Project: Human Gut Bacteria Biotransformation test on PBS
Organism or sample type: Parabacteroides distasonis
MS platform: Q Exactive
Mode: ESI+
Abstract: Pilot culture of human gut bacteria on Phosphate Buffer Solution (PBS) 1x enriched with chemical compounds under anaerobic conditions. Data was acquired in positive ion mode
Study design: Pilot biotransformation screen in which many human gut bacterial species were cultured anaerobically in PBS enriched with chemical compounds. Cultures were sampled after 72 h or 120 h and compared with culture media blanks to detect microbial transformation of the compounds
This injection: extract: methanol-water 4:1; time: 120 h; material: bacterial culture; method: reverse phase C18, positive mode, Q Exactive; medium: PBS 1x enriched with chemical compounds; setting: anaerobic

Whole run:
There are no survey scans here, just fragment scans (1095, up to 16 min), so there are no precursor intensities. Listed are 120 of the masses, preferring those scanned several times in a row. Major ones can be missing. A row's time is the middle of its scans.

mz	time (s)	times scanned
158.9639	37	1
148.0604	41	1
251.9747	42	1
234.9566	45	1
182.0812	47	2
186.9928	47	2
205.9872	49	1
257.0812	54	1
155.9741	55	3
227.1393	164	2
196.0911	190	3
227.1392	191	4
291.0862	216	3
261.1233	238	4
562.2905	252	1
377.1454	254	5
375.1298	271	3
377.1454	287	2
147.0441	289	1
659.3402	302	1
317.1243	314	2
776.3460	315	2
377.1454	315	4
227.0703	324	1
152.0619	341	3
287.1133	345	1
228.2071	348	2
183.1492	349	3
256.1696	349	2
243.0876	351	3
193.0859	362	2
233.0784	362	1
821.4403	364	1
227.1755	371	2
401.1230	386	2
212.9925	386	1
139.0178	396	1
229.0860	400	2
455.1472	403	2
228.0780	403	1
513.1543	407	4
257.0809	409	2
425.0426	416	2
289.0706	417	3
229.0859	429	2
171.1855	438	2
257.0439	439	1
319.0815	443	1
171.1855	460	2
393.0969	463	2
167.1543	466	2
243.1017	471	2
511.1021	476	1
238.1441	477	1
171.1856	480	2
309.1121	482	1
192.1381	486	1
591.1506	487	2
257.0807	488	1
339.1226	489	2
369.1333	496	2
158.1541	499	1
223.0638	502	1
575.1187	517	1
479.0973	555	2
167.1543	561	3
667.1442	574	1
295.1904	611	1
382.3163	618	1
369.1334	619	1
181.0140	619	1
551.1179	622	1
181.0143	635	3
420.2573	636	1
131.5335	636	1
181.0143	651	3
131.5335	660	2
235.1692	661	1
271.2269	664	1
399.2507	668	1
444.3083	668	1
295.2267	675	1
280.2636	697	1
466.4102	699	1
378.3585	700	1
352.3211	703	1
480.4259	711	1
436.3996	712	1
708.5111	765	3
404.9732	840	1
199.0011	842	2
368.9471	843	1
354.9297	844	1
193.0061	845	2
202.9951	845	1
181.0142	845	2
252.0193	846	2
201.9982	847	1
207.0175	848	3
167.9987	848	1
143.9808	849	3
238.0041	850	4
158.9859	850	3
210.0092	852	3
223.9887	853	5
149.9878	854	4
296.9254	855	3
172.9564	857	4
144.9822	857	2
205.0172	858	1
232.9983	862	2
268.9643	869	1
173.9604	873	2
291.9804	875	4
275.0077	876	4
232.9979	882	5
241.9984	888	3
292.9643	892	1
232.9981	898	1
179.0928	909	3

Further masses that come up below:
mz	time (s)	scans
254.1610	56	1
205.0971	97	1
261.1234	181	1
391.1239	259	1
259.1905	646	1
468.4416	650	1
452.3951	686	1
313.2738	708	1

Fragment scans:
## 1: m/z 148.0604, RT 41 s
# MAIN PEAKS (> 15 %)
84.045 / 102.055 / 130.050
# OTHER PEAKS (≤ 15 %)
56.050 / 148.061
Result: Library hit: glutamic acid; C5H9NO4; [M+H]+; NC(CCC(=O)O)C(=O)O. Stereochemistry is not determined.
Peaks:
148.061 = precursor
130.050 = C5H8NO3+ loss of H2O
102.055 = C4H8NO2+ loss of CH2O2
84.045 = C4H6NO+ loss of CH2O2 + H2O
56.050 = C3H6N+ loss of C2H4O4

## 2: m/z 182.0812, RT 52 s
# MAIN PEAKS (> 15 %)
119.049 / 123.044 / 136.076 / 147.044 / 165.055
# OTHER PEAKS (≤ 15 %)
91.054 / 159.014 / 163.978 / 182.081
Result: [M+H]+, C9H11NO3, NC(Cc1ccc(O)cc1)C(=O)O, Tyrosine [level 2].
Peaks:
182.081 = precursor
165.055 = C9H9O3+ loss of NH3
147.044 = C9H7O2+ loss of H2O + NH3
136.076 = C8H10NO+ loss of CH2O2
123.044 = C7H7O2+ loss of C2H5NO
119.049 = C8H7O+ loss of CH5NO2
91.054 = C7H7+ loss of C2H5NO3

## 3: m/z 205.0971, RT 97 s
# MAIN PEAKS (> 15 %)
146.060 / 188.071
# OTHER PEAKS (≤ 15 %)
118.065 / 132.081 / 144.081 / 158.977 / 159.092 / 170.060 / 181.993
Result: Level 2: Tryptophan | C11H12N2O2 | [M+H]+ | NC(Cc1c[nH]c2ccccc12)C(=O)O The spectrum does not separate it from O=C(O)CNCc1c[nH]c2ccccc12.
Peaks:
188.071 = C11H10NO2+ loss of NH3
170.060 = C11H8NO+ loss of H2O + NH3
159.092 = C10H11N2+ loss of CH2O2
146.060 = C9H8NO+ loss of C2H5NO
144.081 = C10H10N+ loss of CH3NO2
132.081 = C9H10N+ loss of C2H3NO2
118.065 = C8H8N+ loss of C3H5NO2

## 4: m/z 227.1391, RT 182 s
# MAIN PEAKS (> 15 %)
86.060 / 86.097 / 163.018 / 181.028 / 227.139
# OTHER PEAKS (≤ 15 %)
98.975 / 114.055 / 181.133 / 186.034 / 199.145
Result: Tentatively cyclo(L-Leu-L-4-Hyp), CC(C)CC1NC(=O)C2CC(O)CN2C1=O or a related isomer (C11H18N2O3, [M+H]+). (p = 0.64).
Peaks:
227.139 = precursor
199.145 = C10H19N2O2+ loss of CO
181.133 = C10H17N2O+ loss of CH2O2
114.055 = C5H8NO2+ loss of C6H11NO
86.097 = C5H12N+ loss of C6H7NO3
86.060 = C4H8NO+ loss of C7H11NO2
Possible structures for C11H18N2O3 [M+H]+ (probability):
cyclo(L-Leu-L-4-Hyp), CC(C)CC1NC(=O)C2CC(O)CN2C1=O 0.16
CC(C)CC1NC(=O)C2C(O)CCN2C1=O 0.16
CCC(C)C1NC(=O)C2CC(O)CN2C1=O 0.06
CC(C)CC1N=C(O)C2CCC(O)N2C1=O 0.05
not listed 0.57

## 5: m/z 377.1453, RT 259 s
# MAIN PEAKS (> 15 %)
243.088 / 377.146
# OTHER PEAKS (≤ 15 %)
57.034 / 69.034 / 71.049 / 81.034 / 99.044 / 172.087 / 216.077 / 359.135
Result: Level 2: Riboflavin | C17H20N4O6 | [M+H]+ | Cc1cc2nc3c(=O)[nH]c(=O)nc-3n(CC(O)C(O)C(O)CO)c2cc1C.
Peaks:
377.146 = precursor
359.135 = C17H19N4O5+ loss of H2O
243.088 = C12H11N4O2+ loss of C5H10O4
216.077 = C11H10N3O2+ loss of C6H11NO4
172.087 = C10H10N3+
99.044 = C5H7O2+
81.034 = C5H5O+
71.049 = C4H7O+
69.034 = C4H5O+
57.034 = C3H5O+

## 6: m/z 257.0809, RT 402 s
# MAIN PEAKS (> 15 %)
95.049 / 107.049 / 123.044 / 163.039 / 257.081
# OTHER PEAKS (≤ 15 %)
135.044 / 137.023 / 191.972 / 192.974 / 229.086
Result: Putatively Dihydrodaidzein (C15H12O4, [M+H]+): O=C1c2ccc(O)cc2OCC1c1ccc(O)cc1.
Peaks:
257.081 = precursor
229.086 = C14H13O3+ loss of CO
163.039 = C9H7O3+ loss of C6H6O
137.023 = C7H5O3+ loss of C8H8O
135.044 = C8H7O2+ loss of C7H6O2
123.044 = C7H7O2+ loss of C8H6O2
107.049 = C7H7O+ loss of C8H6O3
95.049 = C6H7O+ loss of C9H6O3

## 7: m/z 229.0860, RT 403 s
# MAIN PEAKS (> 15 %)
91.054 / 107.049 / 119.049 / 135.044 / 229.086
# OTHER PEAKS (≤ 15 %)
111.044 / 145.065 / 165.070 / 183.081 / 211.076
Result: Likely O=C1C=C(C=Cc2ccc(O)cc2)C=C(O)C1 (C14H12O3, [M+H]+). (p = 0.75).
Peaks:
229.086 = precursor
211.076 = C14H11O2+ loss of H2O
183.081 = C13H11O+ loss of CH2O2
165.070 = C13H9+ loss of CH2O2 + H2O
145.065 = C10H9O+ loss of C4H4O2
135.044 = C8H7O2+ loss of C6H6O
119.049 = C8H7O+ loss of C6H6O2
111.044 = C6H7O2+ loss of C8H6O
107.049 = C7H7O+ loss of C7H6O2
91.054 = C7H7+ benzyl/tropylium
Possible structures for C14H12O3 [M+H]+ (probability):
O=C1C=C(C=Cc2ccc(O)cc2)C=C(O)C1 0.75
not listed 0.25

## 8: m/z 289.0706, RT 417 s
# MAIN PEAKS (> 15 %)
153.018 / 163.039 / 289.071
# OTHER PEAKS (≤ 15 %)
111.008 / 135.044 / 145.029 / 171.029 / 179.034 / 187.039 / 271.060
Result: [M+H]+ of Eriodictyol (C15H12O6); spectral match. c1(O)cc(O)c2c(c1)OC(c1ccc(O)c(O)c1)CC2=O The spectrum does not separate it from O=C1c2cc(O)cc(O)c2OCC1c1ccc(O)c(O)c1.
Peaks:
289.071 = precursor
271.060 = C15H11O5+ loss of H2O
187.039 = C11H7O3+ loss of C4H6O3
179.034 = C9H7O4+ loss of C6H6O2
171.029 = C7H7O5+ loss of C8H6O
163.039 = C9H7O3+ loss of C6H6O3
153.018 = C7H5O4+ loss of C8H8O2
145.029 = C9H5O2+ loss of C6H8O4
135.044 = C8H7O2+ loss of C7H6O4
111.008 = C5H3O3+ loss of C10H10O3

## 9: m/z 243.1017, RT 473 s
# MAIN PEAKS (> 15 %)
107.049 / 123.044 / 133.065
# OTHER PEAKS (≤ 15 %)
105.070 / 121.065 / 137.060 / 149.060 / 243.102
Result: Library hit: Equol; C15H14O3; [M+H]+; Oc1ccc(C2COc3cc(O)ccc3C2)cc1.
Peaks:
243.102 = precursor
149.060 = C9H9O2+ loss of C6H6O
137.060 = C8H9O2+ loss of C7H6O
133.065 = C9H9O+ loss of C6H6O2
123.044 = C7H7O2+ loss of C8H8O
121.065 = C8H9O+ loss of C7H6O2
107.049 = C7H7O+ hydroxybenzyl
105.070 = C8H9+ loss of C7H6O3

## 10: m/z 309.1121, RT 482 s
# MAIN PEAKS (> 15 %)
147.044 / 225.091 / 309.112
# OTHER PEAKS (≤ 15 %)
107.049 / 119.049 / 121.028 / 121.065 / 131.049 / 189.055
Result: Level 2: Bisdemethoxycurcumin | C19H16O4 | [M+H]+ | c1cc(C=CC(=O)CC(=O)C=Cc2ccc(O)cc2)ccc1O Could also be 5-hydroxy-1,7-bis(4-hydroxyphenyl)hepta-1,4,6-trien-3-one (O=C(C=Cc1ccc(O)cc1)C=C(O)C=Cc1ccc(O)cc1).
Peaks:
309.112 = precursor
225.091 = C15H13O2+ loss of C4H4O2
189.055 = C11H9O3+ loss of C8H8O
147.044 = C9H7O2+ loss of C10H10O2
131.049 = C9H7O+ loss of C10H10O3
121.065 = C8H9O+ loss of C11H8O3
121.028 = C7H5O2+ loss of C12H12O2
119.049 = C8H7O+ loss of C11H10O3
107.049 = C7H7O+

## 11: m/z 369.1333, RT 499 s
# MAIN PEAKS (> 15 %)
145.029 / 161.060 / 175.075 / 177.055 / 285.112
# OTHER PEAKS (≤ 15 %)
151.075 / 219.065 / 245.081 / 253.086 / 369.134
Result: Putatively curcumin (C21H20O6, [M+H]+): COc1cc(C=CC(=O)CC(=O)C=Cc2ccc(O)c(OC)c2)ccc1O The isomer COc1ccc(C=CC(=O)CC(=O)C=Cc2cccc(O)c2OC)cc1O fits about as well.
Peaks:
369.134 = precursor
285.112 = C17H17O4+ loss of C4H4O2
253.086 = C16H13O3+ loss of C5H8O3
245.081 = C14H13O4+ loss of C7H8O2
219.065 = C12H11O4+ loss of C9H10O2
177.055 = C10H9O3+ loss of C11H12O3
175.075 = C11H11O2+ loss of C10H10O4
161.060 = C10H9O2+
151.075 = C9H11O2+
145.029 = C9H5O2+

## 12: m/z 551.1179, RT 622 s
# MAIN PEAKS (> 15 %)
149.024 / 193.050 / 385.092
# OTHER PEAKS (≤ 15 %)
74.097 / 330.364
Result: Likely O=C(O)c1ccc(C(=O)OCCOC(=O)c2ccc(C(=O)OCCOC(=O)c3ccc(C(=O)O)cc3)cc2)cc1 (C28H22O12, [M+H]+). (p = 0.74).
Peaks:
385.092 = C20H17O8+ loss of C8H6O4
193.050 = C10H9O4+
149.024 = C8H5O3+
Possible structures for C28H22O12 [M+H]+ (probability):
O=C(O)c1ccc(C(=O)OCCOC(=O)c2ccc(C(=O)OCCOC(=O)c3ccc(C(=O)O)cc3)cc2)cc1 0.74
not listed 0.26

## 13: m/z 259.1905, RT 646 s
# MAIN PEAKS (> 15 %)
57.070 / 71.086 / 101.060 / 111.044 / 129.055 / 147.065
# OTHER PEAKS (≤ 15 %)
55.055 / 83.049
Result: [M+H]+ of C14H26O4; probably Mono(2-ethylhexyl) adipate, CCCCC(CC)COC(=O)CCCCC(=O)O or a near isomer. (p = 0.83). Likely class: Fatty Acyls.
Peaks:
147.065 = C6H11O4+ loss of C8H16
129.055 = C6H9O3+ loss of C8H18O
111.044 = C6H7O2+
101.060 = C5H9O2+ loss of C9H18O2
83.049 = C5H7O+ loss of C9H20O3
71.086 = C5H11+ loss of C9H16O4
57.070 = C4H9+
55.055 = C4H7+
Possible structures for C14H26O4 [M+H]+ (probability):
Mono(2-ethylhexyl) adipate, CCCCC(CC)COC(=O)CCCCC(=O)O 0.40
Diisobutyl adipate, CC(C)COC(=O)CCCCC(=O)OCC(C)C 0.04
not listed 0.56

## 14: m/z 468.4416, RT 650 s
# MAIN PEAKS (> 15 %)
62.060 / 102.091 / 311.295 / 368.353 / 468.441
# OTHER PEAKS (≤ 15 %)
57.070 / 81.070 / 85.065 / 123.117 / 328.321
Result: [M+H]+ of C29H57NO3; probably CCCCCCCCCCCCCCCCCC(=O)OCCN1C(C)(C)CC(O)CC1(C)C or a near isomer. (p = 0.72).
Peaks:
468.441 = precursor
368.353 = C23H46NO2+ loss of C6H12O
328.321 = C20H42NO2+ loss of C9H16O
311.295 = C20H39O2+ loss of C9H19NO
123.117 = C9H15+
102.091 = C5H12NO+
85.065 = C5H9O+
81.070 = C6H9+
62.060 = C2H8NO+
57.070 = C4H9+

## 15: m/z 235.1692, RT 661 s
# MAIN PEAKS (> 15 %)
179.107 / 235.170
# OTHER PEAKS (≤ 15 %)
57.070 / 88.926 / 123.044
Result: Likely 3,5-Ditert-butyl-4-hydroxybenzaldehyde, CC(C)(C)c1cc(C=O)cc(C(C)(C)C)c1O (C15H22O2, [M+H]+). (p = 0.88).
Peaks:
235.170 = precursor
179.107 = C11H15O2+ loss of C4H8
123.044 = C7H7O2+ loss of C8H16
57.070 = C4H9+ loss of C11H14O2
Possible structures for C15H22O2 [M+H]+ (probability):
3,5-Ditert-butyl-4-hydroxybenzaldehyde, CC(C)(C)c1cc(C=O)cc(C(C)(C)C)c1O 0.88
3,5-Di-tert-butylsalicylaldehyde, CC(C)(C)c1cc(C=O)c(O)c(C(C)(C)C)c1 0.06
not listed 0.06

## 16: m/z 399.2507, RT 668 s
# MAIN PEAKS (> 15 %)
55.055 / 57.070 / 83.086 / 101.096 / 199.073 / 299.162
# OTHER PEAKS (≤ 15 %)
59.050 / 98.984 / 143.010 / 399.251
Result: Best structure, with high confidence: Tri(butoxyethyl)phosphate, CCCCOCCOP(=O)(OCCOCCCC)OCCOCCCC (C18H39O7P, [M+H]+). (p = 0.97).
Peaks:
399.251 = precursor
299.162 = C12H28O6P+ loss of C6H12O
199.073 = C6H16O5P+
143.010 = C2H8O5P+
101.096 = C6H13O+
98.984 = H4O4P+
83.086 = C6H11+
59.050 = C3H7O+
57.070 = C4H9+
55.055 = C4H7+
Possible structures for C18H39O7P [M+H]+ (probability):
Tri(butoxyethyl)phosphate, CCCCOCCOP(=O)(OCCOCCCC)OCCOCCCC 0.97
not listed 0.03

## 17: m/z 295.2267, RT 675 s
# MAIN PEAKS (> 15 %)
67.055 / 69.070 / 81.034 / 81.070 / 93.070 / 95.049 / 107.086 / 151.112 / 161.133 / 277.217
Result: A weak lead: FA 18:3;O, C18H30O3, [M+H]+. (p = 0.55).
Peaks:
277.217 = C18H29O2+ loss of H2O
161.133 = C12H17+ loss of C6H14O3
151.112 = C10H15O+ loss of C8H16O2
107.086 = C8H11+ loss of C10H20O3
95.049 = C6H7O+
93.070 = C7H9+
81.070 = C6H9+
81.034 = C5H5O+
69.070 = C5H9+
67.055 = C5H7+

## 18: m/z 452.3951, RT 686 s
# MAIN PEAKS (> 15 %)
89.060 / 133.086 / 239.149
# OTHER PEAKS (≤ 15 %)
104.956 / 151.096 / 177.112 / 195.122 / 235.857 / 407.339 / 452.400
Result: [M+NH4]+ of C24H50O6; probably CCCCCCCCCCCCCCOCCOCCOCCOCCOCCO or a near isomer. (p = 0.74). Likely class: Organooxygen compounds.
Peaks:
452.400 = precursor
239.149 = C10H23O6+

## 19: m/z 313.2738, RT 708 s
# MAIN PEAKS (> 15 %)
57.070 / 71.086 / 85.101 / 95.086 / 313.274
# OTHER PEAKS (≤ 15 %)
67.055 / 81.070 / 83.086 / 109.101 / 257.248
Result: Probably MG 16:0, C19H38O4, as [M+H-H2O]+. (p = 0.83).
Peaks:
313.274 = precursor
257.248 = C16H33O2+ loss of C3H4O
109.101 = C8H13+
95.086 = C7H11+
85.101 = C6H13+
83.086 = C6H11+
81.070 = C6H9+
71.086 = C5H11+
67.055 = C5H7+
57.070 = C4H9+

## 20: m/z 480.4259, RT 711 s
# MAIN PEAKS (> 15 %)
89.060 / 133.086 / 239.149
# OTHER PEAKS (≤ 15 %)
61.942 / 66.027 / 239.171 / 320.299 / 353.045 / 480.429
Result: Tentatively 2-[2-[2-[2-(2-hexadecoxyethoxy)ethoxy]ethoxy]ethoxy]ethanol, CCCCCCCCCCCCCCCCOCCOCCOCCOCCOCCO or a related isomer (C26H54O6, [M+NH4]+). (p = 0.54).
Peaks:
480.429 = precursor
239.149 = C10H23O6+

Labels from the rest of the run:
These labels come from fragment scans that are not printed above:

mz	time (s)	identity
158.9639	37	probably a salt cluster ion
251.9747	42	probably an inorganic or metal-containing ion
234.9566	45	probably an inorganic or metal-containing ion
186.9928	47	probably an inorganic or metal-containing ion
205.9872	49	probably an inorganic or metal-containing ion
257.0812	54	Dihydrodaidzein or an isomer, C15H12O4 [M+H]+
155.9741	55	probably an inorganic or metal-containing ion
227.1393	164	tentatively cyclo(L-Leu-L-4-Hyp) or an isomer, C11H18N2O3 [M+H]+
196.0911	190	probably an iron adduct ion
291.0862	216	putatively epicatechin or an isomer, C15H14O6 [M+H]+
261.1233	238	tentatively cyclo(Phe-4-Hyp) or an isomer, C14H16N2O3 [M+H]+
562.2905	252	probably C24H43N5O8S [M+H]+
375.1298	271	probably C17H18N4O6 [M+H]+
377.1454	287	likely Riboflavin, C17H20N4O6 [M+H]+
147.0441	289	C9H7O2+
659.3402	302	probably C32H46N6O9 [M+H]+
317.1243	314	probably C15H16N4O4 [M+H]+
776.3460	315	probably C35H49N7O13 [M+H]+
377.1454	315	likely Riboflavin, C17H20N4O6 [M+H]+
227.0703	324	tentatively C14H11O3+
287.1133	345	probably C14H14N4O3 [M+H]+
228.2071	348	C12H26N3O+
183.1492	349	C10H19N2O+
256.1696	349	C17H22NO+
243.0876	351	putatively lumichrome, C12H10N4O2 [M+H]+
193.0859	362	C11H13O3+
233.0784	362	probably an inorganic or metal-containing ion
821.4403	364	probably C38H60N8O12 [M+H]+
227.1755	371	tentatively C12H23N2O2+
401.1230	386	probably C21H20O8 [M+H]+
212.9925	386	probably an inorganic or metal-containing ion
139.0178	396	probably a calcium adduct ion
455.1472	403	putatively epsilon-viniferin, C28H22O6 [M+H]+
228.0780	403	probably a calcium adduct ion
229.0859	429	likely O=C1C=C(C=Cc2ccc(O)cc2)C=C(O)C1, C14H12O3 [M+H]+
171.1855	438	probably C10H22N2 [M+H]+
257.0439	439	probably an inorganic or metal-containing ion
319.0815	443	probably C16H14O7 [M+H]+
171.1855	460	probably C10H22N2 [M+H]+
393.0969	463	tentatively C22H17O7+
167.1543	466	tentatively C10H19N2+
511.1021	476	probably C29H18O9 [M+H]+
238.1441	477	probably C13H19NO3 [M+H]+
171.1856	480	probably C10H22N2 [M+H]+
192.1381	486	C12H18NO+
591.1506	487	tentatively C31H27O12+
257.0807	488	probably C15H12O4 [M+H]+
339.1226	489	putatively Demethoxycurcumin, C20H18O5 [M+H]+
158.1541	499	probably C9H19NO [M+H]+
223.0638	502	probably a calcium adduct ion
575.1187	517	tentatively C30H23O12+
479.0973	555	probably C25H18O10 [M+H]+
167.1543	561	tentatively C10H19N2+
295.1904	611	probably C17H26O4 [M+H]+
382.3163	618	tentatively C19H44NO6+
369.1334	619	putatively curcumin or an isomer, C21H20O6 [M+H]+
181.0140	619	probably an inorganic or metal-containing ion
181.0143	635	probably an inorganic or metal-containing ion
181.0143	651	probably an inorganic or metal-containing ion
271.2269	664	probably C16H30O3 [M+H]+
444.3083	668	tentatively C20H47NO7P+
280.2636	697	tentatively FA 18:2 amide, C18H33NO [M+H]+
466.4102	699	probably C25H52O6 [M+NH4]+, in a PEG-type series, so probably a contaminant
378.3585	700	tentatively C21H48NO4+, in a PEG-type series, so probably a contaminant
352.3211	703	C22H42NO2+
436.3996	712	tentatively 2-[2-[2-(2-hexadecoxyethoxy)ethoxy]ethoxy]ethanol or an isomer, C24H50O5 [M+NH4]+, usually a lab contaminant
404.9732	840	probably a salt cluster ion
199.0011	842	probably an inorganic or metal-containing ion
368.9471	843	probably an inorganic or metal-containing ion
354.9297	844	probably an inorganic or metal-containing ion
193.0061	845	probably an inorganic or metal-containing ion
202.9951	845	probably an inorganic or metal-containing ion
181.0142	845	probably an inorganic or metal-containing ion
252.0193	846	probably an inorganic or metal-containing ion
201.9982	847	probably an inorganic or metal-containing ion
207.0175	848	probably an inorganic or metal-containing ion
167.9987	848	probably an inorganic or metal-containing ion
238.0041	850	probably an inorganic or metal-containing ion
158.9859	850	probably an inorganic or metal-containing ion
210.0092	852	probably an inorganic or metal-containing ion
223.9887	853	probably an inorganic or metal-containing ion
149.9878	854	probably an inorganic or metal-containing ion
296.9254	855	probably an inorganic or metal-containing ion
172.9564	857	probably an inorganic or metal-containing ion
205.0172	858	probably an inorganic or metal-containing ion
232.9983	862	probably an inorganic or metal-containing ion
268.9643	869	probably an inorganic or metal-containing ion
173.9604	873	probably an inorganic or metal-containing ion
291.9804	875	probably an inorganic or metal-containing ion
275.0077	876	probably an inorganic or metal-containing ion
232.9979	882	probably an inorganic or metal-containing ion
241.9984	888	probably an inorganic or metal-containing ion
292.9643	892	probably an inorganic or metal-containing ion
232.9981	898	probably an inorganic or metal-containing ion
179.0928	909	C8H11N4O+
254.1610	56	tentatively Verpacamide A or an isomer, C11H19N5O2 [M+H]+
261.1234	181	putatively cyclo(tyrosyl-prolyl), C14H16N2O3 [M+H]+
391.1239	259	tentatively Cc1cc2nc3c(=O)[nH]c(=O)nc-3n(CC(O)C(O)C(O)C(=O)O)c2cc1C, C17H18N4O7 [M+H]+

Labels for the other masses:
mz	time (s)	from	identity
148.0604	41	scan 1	putatively glutamic acid, C5H9NO4 [M+H]+
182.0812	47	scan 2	putatively Tyrosine, C9H11NO3 [M+H]+
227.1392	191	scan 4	tentatively cyclo(L-Leu-L-4-Hyp) or an isomer, C11H18N2O3 [M+H]+
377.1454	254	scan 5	putatively Riboflavin, C17H20N4O6 [M+H]+
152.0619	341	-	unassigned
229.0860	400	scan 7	likely O=C1C=C(C=Cc2ccc(O)cc2)C=C(O)C1, C14H12O3 [M+H]+
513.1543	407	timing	probably [2M+H]+ of the molecule that gives 257.0809 (putatively Dihydrodaidzein)
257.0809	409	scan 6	putatively Dihydrodaidzein, C15H12O4 [M+H]+
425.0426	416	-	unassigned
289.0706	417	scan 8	putatively Eriodictyol or an isomer, C15H12O6 [M+H]+
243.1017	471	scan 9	putatively Equol, C15H14O3 [M+H]+
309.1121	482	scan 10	putatively Bisdemethoxycurcumin or an isomer, C19H16O4 [M+H]+
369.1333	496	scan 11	putatively curcumin or an isomer, C21H20O6 [M+H]+
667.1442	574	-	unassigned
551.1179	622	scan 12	likely O=C(O)c1ccc(C(=O)OCCOC(=O)c2ccc(C(=O)OCCOC(=O)c3ccc(C(=O)O)cc3)cc2)cc1, C28H22O12 [M+H]+, usually a lab contaminant
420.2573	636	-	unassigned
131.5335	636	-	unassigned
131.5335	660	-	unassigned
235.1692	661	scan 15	likely 3,5-Ditert-butyl-4-hydroxybenzaldehyde, C15H22O2 [M+H]+, usually a lab contaminant
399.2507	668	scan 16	Tri(butoxyethyl)phosphate, C18H39O7P [M+H]+, usually a lab contaminant
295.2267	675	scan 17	tentatively FA 18:3;O, C18H30O3 [M+H]+
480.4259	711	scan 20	tentatively 2-[2-[2-[2-(2-hexadecoxyethoxy)ethoxy]ethoxy]ethoxy]ethanol or an isomer, C26H54O6 [M+NH4]+, usually a lab contaminant
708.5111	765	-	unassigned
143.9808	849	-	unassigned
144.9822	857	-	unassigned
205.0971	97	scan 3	putatively Tryptophan or an isomer, C11H12N2O2 [M+H]+
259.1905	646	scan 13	likely Mono(2-ethylhexyl) adipate or an isomer, C14H26O4 [M+H]+, usually a lab contaminant
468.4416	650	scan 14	likely CCCCCCCCCCCCCCCCCC(=O)OCCN1C(C)(C)CC(O)CC1(C)C or an isomer, C29H57NO3 [M+H]+, usually a lab contaminant
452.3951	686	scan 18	likely CCCCCCCCCCCCCCOCCOCCOCCOCCOCCO or an isomer, C24H50O6 [M+NH4]+, usually a lab contaminant
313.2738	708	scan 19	likely MG 16:0, C19H38O4 [M+H-H2O]+

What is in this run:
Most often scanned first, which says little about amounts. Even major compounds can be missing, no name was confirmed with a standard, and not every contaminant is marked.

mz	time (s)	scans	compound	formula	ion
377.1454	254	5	putatively Riboflavin	C17H20N4O6	[M+H]+
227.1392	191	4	tentatively cyclo(L-Leu-L-4-Hyp) or an isomer	C11H18N2O3	[M+H]+
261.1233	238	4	tentatively cyclo(Phe-4-Hyp) or an isomer	C14H16N2O3	[M+H]+
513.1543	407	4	putatively Dihydrodaidzein	C15H12O4	probably [2M+H]+
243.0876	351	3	putatively lumichrome	C12H10N4O2	[M+H]+
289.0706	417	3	putatively Eriodictyol or an isomer	C15H12O6	[M+H]+
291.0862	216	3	putatively epicatechin or an isomer	C15H14O6	[M+H]+
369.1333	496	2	putatively curcumin or an isomer	C21H20O6	[M+H]+
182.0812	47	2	putatively Tyrosine	C9H11NO3	[M+H]+
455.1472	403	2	putatively epsilon-viniferin	C28H22O6	[M+H]+
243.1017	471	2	putatively Equol	C15H14O3	[M+H]+
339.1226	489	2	putatively Demethoxycurcumin	C20H18O5	[M+H]+
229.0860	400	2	likely O=C1C=C(C=Cc2ccc(O)cc2)C=C(O)C1	C14H12O3	[M+H]+
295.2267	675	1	tentatively FA 18:3;O	C18H30O3	[M+H]+
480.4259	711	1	tentatively 2-[2-[2-[2-(2-hexadecoxyethoxy)ethoxy]ethoxy]ethoxy]ethanol or an isomer, usually a lab contaminant	C26H54O6	[M+NH4]+
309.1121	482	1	putatively Bisdemethoxycurcumin or an isomer	C19H16O4	[M+H]+
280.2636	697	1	tentatively FA 18:2 amide	C18H33NO	[M+H]+
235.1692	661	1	likely 3,5-Ditert-butyl-4-hydroxybenzaldehyde, usually a lab contaminant	C15H22O2	[M+H]+
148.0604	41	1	putatively glutamic acid	C5H9NO4	[M+H]+
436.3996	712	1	tentatively 2-[2-[2-(2-hexadecoxyethoxy)ethoxy]ethoxy]ethanol or an isomer, usually a lab contaminant	C24H50O5	[M+NH4]+
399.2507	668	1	Tri(butoxyethyl)phosphate, usually a lab contaminant	C18H39O7P	[M+H]+
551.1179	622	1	likely O=C(O)c1ccc(C(=O)OCCOC(=O)c2ccc(C(=O)OCCOC(=O)c3ccc(C(=O)O)cc3)cc2)cc1, usually a lab contaminant	C28H22O12	[M+H]+
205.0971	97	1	putatively Tryptophan or an isomer	C11H12N2O2	[M+H]+
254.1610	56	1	tentatively Verpacamide A or an isomer	C11H19N5O2	[M+H]+
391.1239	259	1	tentatively Cc1cc2nc3c(=O)[nH]c(=O)nc-3n(CC(O)C(O)C(O)C(=O)O)c2cc1C	C17H18N4O7	[M+H]+
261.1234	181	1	putatively cyclo(tyrosyl-prolyl)	C14H16N2O3	[M+H]+
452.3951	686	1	likely CCCCCCCCCCCCCCOCCOCCOCCOCCOCCO or an isomer, usually a lab contaminant	C24H50O6	[M+NH4]+
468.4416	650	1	likely CCCCCCCCCCCCCCCCCC(=O)OCCN1C(C)(C)CC(O)CC1(C)C or an isomer, usually a lab contaminant	C29H57NO3	[M+H]+
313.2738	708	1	likely MG 16:0	C19H38O4	[M+H-H2O]+
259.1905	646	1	likely Mono(2-ethylhexyl) adipate or an isomer, usually a lab contaminant	C14H26O4	[M+H]+